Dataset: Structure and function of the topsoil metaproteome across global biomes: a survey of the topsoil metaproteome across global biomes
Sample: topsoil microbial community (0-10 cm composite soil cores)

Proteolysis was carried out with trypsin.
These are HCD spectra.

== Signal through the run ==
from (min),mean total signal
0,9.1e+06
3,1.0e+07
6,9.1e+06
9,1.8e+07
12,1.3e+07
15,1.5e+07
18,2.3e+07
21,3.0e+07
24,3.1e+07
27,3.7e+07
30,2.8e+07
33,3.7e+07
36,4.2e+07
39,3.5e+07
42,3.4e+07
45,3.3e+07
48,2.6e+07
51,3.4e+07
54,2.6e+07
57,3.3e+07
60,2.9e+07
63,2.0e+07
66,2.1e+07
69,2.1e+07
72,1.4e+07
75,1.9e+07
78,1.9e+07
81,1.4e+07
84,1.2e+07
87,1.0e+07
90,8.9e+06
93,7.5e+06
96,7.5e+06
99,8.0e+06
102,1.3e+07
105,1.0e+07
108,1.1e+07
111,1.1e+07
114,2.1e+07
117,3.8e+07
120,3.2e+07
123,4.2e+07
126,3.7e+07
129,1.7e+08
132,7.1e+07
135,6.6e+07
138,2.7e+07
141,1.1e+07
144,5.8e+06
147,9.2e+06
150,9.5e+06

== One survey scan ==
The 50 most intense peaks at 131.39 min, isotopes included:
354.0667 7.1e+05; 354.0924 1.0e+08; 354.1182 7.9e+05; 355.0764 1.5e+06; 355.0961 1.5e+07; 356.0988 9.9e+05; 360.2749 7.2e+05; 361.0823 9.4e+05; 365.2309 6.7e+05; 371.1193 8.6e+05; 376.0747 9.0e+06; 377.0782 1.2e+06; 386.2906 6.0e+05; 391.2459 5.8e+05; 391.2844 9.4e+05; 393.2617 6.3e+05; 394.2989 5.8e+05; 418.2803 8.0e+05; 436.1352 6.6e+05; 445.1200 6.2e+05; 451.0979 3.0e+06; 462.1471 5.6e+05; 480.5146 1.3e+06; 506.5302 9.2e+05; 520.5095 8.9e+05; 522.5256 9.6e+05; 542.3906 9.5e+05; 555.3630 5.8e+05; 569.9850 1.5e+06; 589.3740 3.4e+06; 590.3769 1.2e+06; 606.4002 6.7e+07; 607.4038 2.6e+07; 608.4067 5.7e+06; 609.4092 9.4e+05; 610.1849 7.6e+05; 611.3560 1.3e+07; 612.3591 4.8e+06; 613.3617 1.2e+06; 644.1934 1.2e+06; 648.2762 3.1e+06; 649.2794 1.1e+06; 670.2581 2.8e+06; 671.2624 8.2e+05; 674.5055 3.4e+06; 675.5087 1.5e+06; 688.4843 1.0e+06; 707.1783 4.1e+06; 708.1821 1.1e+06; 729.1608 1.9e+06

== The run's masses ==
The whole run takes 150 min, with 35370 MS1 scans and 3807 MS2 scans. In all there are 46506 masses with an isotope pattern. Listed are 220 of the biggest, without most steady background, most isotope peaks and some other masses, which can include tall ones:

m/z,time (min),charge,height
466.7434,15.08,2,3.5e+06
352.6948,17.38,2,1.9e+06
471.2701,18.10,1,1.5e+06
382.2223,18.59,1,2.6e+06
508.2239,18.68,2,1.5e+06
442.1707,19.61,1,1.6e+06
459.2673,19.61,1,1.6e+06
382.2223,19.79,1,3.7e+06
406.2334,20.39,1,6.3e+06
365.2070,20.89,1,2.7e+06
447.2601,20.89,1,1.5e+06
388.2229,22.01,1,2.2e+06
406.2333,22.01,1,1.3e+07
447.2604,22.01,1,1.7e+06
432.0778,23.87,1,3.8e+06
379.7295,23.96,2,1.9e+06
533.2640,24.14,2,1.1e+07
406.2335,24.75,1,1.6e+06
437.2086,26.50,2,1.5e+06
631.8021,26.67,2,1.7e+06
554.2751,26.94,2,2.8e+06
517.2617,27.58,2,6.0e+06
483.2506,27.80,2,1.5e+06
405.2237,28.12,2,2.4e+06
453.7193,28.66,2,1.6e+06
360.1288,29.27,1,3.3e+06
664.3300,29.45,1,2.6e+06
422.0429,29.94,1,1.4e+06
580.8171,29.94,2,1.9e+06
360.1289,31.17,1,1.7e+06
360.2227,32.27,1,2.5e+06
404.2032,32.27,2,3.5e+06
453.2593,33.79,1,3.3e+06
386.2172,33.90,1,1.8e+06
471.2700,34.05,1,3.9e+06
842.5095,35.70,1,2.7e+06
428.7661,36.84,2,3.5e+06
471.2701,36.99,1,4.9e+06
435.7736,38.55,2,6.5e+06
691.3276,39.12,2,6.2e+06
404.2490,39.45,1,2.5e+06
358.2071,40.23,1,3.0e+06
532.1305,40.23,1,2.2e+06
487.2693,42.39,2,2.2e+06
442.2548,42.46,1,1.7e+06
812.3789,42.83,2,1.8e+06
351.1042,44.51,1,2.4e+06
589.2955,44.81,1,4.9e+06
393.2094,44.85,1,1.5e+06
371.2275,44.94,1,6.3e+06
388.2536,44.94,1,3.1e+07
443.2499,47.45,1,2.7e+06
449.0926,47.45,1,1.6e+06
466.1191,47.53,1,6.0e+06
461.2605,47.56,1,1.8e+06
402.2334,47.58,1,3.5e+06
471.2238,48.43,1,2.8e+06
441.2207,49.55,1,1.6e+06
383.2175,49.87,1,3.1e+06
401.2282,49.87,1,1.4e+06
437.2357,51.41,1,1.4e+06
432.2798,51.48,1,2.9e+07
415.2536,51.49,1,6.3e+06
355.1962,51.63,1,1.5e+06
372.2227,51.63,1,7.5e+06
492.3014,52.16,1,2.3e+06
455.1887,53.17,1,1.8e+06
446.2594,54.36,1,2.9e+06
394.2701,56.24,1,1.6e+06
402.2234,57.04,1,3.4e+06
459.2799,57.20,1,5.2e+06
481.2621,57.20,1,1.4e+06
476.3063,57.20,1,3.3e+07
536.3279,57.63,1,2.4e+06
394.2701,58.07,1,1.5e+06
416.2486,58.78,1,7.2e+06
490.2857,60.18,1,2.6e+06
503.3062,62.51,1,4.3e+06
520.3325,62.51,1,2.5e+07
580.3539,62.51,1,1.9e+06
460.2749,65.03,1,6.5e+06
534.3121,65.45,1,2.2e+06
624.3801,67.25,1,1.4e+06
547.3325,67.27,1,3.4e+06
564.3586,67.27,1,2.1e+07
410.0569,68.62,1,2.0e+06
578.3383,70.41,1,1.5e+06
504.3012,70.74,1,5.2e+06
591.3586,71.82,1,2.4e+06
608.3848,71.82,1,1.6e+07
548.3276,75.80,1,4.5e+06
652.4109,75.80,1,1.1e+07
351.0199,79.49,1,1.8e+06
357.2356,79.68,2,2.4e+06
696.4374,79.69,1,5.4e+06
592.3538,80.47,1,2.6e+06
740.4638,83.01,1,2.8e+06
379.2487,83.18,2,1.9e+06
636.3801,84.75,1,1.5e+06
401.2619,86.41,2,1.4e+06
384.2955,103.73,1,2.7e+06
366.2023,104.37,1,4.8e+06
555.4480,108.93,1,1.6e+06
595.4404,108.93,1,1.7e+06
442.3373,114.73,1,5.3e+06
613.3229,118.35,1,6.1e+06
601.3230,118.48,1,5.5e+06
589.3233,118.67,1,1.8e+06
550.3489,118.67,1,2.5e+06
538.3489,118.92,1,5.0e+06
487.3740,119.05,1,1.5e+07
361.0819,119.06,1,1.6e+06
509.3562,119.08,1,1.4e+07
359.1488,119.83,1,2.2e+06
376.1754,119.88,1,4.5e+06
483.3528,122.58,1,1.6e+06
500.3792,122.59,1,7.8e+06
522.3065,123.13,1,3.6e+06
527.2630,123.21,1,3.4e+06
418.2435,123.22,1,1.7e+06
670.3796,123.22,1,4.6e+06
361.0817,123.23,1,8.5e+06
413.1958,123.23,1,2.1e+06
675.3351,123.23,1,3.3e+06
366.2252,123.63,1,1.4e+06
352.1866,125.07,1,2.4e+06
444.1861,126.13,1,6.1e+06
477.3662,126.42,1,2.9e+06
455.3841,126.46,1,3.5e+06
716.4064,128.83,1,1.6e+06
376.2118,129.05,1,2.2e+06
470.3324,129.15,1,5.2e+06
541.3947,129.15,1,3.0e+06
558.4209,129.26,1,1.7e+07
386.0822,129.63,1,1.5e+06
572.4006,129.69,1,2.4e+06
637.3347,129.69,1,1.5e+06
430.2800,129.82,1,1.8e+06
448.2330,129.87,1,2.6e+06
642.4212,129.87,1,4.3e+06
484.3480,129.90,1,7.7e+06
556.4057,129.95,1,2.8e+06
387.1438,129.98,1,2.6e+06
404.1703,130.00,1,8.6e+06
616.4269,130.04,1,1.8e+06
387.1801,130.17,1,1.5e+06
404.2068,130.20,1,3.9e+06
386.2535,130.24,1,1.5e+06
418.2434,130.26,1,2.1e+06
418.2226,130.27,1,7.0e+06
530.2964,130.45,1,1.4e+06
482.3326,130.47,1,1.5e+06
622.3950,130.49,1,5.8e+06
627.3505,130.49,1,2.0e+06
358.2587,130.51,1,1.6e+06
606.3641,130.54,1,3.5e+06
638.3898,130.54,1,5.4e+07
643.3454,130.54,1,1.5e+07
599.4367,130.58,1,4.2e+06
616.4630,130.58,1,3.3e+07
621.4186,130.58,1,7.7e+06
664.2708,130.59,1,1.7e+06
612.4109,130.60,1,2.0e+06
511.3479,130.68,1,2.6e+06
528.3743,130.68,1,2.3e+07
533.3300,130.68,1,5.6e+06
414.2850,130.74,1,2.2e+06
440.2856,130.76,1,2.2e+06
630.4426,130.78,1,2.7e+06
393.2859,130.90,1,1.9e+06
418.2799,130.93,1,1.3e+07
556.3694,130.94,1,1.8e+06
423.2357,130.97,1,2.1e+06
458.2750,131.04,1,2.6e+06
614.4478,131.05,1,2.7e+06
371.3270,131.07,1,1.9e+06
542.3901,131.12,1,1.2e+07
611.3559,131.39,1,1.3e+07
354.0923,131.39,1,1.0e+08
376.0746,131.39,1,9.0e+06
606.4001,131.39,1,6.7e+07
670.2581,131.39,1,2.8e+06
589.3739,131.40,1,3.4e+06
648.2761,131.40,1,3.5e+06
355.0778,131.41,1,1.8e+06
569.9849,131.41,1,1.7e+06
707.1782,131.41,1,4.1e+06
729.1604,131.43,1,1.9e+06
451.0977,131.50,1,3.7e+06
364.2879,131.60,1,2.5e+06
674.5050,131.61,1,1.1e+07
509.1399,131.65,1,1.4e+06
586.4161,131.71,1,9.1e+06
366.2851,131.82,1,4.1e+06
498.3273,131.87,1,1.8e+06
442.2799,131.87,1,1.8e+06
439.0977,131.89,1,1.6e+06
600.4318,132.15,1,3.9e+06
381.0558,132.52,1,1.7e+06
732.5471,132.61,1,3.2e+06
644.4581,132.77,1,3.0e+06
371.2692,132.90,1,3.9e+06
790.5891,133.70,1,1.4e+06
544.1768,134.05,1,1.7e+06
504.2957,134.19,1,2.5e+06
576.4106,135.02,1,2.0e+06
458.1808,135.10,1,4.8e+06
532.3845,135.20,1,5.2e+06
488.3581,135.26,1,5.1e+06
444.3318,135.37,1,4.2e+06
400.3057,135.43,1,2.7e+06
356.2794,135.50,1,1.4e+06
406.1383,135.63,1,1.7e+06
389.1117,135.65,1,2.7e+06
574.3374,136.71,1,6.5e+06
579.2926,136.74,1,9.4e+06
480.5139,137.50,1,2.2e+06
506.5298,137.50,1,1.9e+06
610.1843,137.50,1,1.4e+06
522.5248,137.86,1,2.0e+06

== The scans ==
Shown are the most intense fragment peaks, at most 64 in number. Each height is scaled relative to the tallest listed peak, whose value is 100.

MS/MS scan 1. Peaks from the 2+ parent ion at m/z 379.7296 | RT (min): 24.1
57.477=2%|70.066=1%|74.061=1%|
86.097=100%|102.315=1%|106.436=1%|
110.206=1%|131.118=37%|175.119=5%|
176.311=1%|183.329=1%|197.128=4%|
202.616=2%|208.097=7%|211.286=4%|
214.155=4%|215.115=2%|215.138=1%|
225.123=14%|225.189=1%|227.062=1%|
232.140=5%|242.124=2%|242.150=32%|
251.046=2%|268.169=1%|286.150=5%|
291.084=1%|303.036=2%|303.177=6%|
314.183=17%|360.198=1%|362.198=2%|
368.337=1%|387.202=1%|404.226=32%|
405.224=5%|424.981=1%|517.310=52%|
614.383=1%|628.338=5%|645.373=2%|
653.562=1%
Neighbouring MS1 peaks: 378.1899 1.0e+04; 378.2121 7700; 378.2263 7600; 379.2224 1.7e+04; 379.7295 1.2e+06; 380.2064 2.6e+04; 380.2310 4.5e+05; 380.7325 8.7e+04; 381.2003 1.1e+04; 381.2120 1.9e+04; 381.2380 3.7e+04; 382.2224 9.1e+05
Likeliest peptide: LQITAGR, 99%
From: Keratin, type II cytoskeletal 1 (KRT1, P04264, Homo sapiens) (or a close relative), a common contaminant
Labelled peaks:
- 74.061: immonium T
- 86.097: immonium L/I
- 175.119: y1
- 197.128: internal IT-H2O
- 202.616: y4^2+
- 214.155: a2
- 215.115: y2-NH3
- 215.138: internal IT
- 225.123: b2-NH3
- 232.140: y2
- 242.150: b2
- 286.150: y3-NH3
- 303.177: y3
- 314.183: y6-H2O^2+
- 387.202: y4-NH3
- 404.226: y4
- 517.310: y5
- 628.338: y6-NH3
- 645.373: y6

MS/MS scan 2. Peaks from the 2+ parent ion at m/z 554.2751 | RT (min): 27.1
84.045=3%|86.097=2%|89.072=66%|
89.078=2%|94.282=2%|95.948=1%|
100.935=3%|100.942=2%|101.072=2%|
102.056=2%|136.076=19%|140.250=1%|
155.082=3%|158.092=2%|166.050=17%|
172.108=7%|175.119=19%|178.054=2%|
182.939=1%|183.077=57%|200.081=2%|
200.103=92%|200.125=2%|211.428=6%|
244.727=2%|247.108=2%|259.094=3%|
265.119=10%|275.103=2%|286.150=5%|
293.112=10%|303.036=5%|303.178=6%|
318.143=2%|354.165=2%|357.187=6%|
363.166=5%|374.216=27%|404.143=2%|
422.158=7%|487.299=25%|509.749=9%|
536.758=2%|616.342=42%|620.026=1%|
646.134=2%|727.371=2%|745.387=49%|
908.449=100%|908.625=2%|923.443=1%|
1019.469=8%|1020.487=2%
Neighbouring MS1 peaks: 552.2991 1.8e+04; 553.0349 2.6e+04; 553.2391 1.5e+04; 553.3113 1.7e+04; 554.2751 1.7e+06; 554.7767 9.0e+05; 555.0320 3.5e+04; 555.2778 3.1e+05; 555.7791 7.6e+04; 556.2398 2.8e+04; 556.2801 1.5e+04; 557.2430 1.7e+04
Likeliest peptide: AQYEEIAQR, 99%
From: Keratin, type II cytoskeletal 2 epidermal (KRT2, P35908, Homo sapiens) (or a close relative), a common contaminant
Labelled peaks:
- 84.045: immonium E-H2O
- 86.097: immonium L/I
- 101.072: immonium Q
- 102.056: immonium E
- 136.076: immonium Y
- 158.092: y1-NH3
- 172.108: a2
- 175.119: y1
- 183.077: b2-NH3
- 200.103: b2
- 259.094: internal EE
- 265.119: internal YE-CO
- 275.103: internal YE-H2O
- 286.150: y2-NH3
- 293.112: internal YE
- 303.178: y2
- 357.187: y3-NH3
- 363.166: b3
- 374.216: y3
- 404.143: internal YEE-H2O
- 422.158: internal YEE
- 487.299: y4
- 509.749: y8-H2O^2+
- 616.342: y5
- 727.371: y6-H2O
- 745.387: y6
- 908.449: y7

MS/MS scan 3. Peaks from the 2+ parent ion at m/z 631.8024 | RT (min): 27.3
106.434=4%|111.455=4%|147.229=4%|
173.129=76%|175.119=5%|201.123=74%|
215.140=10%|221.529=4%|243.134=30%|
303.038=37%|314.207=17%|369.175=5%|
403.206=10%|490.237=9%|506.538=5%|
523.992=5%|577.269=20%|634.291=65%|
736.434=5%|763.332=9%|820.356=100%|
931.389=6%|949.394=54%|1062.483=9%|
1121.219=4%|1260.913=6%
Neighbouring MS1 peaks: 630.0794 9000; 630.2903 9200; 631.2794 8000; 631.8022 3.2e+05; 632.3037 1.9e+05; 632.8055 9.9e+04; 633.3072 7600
Likeliest peptide: SLLEGEGSSGGGGR, 99%
From: Keratin, type I cytoskeletal 10 (KRT10, P13645, Homo sapiens) (or a close relative), a common contaminant
Labelled peaks:
- 173.129: a2
- 175.119: y1
- 201.123: b2
- 215.140: internal LE-CO
- 243.134: internal LE
- 314.207: b3
- 403.206: y5
- 490.237: y6
- 577.269: y7
- 634.291: y8
- 763.332: y9
- 820.356: y10
- 931.389: y11-H2O
- 949.394: y11
- 1062.483: y12

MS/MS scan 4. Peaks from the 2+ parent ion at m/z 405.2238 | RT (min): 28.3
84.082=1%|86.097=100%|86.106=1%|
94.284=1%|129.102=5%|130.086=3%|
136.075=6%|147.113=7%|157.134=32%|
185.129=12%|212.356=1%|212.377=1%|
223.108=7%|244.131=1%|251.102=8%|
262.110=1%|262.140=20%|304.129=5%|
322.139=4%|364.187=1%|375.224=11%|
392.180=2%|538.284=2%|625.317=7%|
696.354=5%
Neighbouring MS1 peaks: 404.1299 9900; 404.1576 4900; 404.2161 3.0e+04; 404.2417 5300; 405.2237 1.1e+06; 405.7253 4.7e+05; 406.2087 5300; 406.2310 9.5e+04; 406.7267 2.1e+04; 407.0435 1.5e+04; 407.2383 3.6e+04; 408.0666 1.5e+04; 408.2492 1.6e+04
Likeliest peptide: LASYLDK, 99%
From: Keratin, type I cytoskeletal 9 (KRT9, P35527, Homo sapiens) (or a close relative), a common contaminant
Labelled peaks:
- 84.082: immonium K-NH3
- 86.097: immonium L/I
- 129.102: y1-H2O
- 130.086: y1-NH3
- 136.075: immonium Y
- 147.113: y1
- 157.134: a2
- 185.129: b2
- 223.108: internal SY-CO
- 244.131: y2-H2O
- 251.102: internal SY
- 262.140: y2
- 304.129: internal ASY-H2O
- 322.139: internal ASY
- 364.187: internal SYL
- 375.224: y3
- 392.180: internal YLD
- 538.284: y4
- 625.317: y5
- 696.354: y6

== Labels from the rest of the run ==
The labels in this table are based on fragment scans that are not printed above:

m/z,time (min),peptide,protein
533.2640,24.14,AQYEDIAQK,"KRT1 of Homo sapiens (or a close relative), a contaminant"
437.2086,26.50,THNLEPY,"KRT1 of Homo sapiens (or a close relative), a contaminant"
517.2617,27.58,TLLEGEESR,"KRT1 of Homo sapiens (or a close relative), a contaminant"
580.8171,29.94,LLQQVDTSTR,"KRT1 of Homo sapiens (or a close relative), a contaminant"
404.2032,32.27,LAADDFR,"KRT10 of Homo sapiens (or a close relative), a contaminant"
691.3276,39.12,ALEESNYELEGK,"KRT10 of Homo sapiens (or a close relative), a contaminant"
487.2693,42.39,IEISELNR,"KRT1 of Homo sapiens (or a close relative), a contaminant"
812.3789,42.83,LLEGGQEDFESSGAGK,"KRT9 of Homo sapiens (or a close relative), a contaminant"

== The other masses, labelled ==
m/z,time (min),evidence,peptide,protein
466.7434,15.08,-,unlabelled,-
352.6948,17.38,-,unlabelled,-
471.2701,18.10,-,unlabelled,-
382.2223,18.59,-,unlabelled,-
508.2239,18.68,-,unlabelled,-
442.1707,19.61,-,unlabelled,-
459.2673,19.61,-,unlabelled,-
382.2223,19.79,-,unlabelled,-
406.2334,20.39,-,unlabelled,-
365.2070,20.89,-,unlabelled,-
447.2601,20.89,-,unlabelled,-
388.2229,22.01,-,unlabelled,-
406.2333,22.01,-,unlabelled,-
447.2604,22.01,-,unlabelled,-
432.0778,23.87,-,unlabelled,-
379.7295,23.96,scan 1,LQITAGR,"KRT1 of Homo sapiens (or a close relative), a contaminant"
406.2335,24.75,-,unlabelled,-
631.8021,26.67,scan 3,SLLEGEGSSGGGGR,"KRT10 of Homo sapiens (or a close relative), a contaminant"
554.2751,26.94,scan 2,AQYEEIAQR,"KRT2 of Homo sapiens (or a close relative), a contaminant"
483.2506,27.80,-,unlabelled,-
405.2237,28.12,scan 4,LASYLDK,"KRT9 of Homo sapiens (or a close relative), a contaminant"
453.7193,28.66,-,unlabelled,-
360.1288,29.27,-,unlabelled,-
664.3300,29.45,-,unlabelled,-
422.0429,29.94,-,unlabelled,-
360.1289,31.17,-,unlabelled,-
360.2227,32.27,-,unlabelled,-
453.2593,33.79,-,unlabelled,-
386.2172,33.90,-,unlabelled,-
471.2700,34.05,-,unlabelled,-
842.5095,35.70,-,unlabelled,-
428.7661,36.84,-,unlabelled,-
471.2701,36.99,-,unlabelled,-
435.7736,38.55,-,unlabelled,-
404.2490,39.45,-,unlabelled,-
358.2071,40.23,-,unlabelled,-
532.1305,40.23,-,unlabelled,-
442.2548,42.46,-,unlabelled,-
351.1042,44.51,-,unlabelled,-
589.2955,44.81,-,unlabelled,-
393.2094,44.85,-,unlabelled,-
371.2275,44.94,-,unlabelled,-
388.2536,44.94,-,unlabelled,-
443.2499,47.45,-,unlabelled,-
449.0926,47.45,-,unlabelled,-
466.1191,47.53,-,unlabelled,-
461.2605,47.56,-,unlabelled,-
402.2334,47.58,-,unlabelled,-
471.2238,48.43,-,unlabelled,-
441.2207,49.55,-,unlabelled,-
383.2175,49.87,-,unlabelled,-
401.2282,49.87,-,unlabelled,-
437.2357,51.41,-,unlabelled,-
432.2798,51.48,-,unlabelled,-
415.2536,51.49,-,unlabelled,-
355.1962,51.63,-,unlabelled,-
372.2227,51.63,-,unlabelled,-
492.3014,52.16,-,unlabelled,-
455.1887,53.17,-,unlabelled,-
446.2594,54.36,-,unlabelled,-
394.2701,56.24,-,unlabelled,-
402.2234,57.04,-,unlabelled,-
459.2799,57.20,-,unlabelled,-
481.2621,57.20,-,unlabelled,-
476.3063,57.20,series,"likely an ethoxylated polymer, one of a series 44.026 Da apart in neutral mass",-
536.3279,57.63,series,"likely an ethoxylated polymer, one of a series 44.026 Da apart in neutral mass",-
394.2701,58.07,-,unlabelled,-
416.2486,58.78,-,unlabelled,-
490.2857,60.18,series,"likely an ethoxylated polymer, one of a series 44.026 Da apart in neutral mass",-
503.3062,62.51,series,"likely an ethoxylated polymer, one of a series 44.026 Da apart in neutral mass",-
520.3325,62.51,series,"likely an ethoxylated polymer, one of a series 44.026 Da apart in neutral mass",-
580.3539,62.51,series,"likely an ethoxylated polymer, one of a series 44.026 Da apart in neutral mass",-
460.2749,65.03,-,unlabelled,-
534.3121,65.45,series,"likely an ethoxylated polymer, one of a series 44.026 Da apart in neutral mass",-
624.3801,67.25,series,"likely an ethoxylated polymer, one of a series 44.026 Da apart in neutral mass",-
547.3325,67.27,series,"likely an ethoxylated polymer, one of a series 44.026 Da apart in neutral mass",-
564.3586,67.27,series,"likely an ethoxylated polymer, one of a series 44.026 Da apart in neutral mass",-
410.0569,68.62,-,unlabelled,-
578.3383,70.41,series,"likely an ethoxylated polymer, one of a series 44.026 Da apart in neutral mass",-
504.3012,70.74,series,"likely an ethoxylated polymer, one of a series 44.026 Da apart in neutral mass",-
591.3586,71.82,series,"likely an ethoxylated polymer, one of a series 44.026 Da apart in neutral mass",-
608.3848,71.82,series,"likely an ethoxylated polymer, one of a series 44.026 Da apart in neutral mass",-
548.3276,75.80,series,"likely an ethoxylated polymer, one of a series 44.026 Da apart in neutral mass",-
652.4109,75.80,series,"likely an ethoxylated polymer, one of a series 44.026 Da apart in neutral mass",-
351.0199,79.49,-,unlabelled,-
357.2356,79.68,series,"likely an ethoxylated polymer, one of a series 44.026 Da apart in neutral mass",-
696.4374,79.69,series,"likely an ethoxylated polymer, one of a series 44.026 Da apart in neutral mass",-
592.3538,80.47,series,"likely an ethoxylated polymer, one of a series 44.026 Da apart in neutral mass",-
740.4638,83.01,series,"likely an ethoxylated polymer, one of a series 44.026 Da apart in neutral mass",-
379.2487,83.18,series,"likely an ethoxylated polymer, one of a series 44.026 Da apart in neutral mass",-
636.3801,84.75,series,"likely an ethoxylated polymer, one of a series 44.026 Da apart in neutral mass",-
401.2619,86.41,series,"likely an ethoxylated polymer, one of a series 44.026 Da apart in neutral mass",-
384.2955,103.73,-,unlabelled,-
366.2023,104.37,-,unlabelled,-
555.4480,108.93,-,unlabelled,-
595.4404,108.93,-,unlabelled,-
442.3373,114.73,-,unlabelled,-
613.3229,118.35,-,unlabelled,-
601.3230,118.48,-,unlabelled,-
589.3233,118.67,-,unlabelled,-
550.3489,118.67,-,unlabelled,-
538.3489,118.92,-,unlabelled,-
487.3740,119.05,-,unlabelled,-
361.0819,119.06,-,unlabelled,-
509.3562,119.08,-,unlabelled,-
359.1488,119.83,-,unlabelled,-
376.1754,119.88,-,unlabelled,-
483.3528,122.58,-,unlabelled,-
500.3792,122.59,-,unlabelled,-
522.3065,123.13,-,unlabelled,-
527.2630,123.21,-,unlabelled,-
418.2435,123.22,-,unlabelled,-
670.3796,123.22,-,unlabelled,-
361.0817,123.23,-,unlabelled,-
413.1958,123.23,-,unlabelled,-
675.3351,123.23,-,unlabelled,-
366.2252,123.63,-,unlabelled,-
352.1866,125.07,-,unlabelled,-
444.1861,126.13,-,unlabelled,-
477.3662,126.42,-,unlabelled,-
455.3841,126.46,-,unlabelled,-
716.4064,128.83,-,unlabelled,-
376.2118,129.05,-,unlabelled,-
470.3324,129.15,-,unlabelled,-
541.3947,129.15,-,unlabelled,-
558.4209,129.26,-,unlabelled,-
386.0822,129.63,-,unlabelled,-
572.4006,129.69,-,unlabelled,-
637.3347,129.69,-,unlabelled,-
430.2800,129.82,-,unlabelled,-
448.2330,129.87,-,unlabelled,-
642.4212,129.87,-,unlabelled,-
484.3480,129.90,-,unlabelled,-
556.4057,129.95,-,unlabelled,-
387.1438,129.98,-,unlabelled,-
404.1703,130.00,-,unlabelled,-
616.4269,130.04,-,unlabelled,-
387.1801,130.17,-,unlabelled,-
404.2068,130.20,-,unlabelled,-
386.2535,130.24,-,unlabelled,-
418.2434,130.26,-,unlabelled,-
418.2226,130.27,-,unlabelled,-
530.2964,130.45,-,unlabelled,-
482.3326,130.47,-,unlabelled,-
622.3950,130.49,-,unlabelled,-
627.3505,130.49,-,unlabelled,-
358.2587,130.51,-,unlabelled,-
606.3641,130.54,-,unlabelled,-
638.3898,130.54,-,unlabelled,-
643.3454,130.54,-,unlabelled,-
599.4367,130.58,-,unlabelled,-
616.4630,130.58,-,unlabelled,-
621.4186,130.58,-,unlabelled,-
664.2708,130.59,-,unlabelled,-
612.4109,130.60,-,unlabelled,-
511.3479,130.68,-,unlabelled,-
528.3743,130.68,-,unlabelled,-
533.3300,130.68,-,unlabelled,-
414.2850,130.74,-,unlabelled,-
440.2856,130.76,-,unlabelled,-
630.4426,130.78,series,"likely an ethoxylated polymer, one of a series 44.026 Da apart in neutral mass",-
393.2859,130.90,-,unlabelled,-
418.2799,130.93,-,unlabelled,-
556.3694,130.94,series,"likely an ethoxylated polymer, one of a series 44.026 Da apart in neutral mass",-
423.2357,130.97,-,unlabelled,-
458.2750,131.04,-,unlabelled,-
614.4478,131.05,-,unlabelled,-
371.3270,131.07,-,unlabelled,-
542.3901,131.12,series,"likely an ethoxylated polymer, one of a series 44.026 Da apart in neutral mass",-
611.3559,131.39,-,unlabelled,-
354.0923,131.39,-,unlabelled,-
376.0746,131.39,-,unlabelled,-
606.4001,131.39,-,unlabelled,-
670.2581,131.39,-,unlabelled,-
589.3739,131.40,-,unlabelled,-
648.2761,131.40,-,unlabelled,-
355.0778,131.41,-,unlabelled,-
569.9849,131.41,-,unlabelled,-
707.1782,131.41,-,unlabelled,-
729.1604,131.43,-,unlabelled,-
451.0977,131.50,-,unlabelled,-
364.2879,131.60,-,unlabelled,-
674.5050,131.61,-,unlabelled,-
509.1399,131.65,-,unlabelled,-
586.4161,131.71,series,"likely an ethoxylated polymer, one of a series 44.026 Da apart in neutral mass",-
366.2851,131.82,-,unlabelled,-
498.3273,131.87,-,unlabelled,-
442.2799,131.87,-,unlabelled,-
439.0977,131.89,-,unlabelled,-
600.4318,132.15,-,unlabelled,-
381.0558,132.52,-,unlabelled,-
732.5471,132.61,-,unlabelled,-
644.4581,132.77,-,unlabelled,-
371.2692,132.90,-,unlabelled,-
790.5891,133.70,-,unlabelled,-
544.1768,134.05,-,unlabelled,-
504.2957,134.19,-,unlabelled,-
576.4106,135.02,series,"likely an ethoxylated polymer, one of a series 44.026 Da apart in neutral mass",-
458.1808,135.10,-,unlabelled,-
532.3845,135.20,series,"likely an ethoxylated polymer, one of a series 44.026 Da apart in neutral mass",-
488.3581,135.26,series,"likely an ethoxylated polymer, one of a series 44.026 Da apart in neutral mass",-
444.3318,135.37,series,"likely an ethoxylated polymer, one of a series 44.026 Da apart in neutral mass",-
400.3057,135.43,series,"likely an ethoxylated polymer, one of a series 44.026 Da apart in neutral mass",-
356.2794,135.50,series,"likely an ethoxylated polymer, one of a series 44.026 Da apart in neutral mass",-
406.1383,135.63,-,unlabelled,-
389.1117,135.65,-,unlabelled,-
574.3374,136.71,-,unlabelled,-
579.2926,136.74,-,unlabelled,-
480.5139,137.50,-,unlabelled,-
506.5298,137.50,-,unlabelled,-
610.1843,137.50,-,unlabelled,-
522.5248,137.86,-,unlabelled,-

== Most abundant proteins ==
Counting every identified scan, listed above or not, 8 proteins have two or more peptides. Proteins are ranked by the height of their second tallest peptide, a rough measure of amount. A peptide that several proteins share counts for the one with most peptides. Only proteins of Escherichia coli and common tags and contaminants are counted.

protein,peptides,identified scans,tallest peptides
"Trypsin (P00761, Sus scrofa), a common contaminant",7,39,3.0e+07 1.0e+07 6.2e+05
"Keratin, type II cytoskeletal 1 (KRT1, P04264, Homo sapiens), a common contaminant",21,62,1.1e+07 6.0e+06 2.7e+06
"Keratin, type I cytoskeletal 10 (KRT10, P13645, Homo sapiens), a common contaminant",10,33,6.2e+06 3.5e+06 1.7e+06
"Keratin, type I cytoskeletal 9 (KRT9, P35527, Homo sapiens), a common contaminant",17,35,3.2e+06 2.4e+06 1.9e+06
"Keratin, type II cytoskeletal 2 epidermal (KRT2, P35908, Homo sapiens), a common contaminant",9,17,2.8e+06 2.1e+06 1.0e+06
"Keratin, type II cytoskeletal 5 (KRT5, P13647, Homo sapiens), a common contaminant",4,5,5.8e+05 4.5e+05 1.3e+05
"Keratin, type I cytoskeletal 14 (KRT14, P02533, Homo sapiens), a common contaminant",3,5,2.9e+05 2.6e+05 0
"Albumin (ALB, P02769, Bos taurus), a common contaminant",2,4,2.8e+05 4.0e+04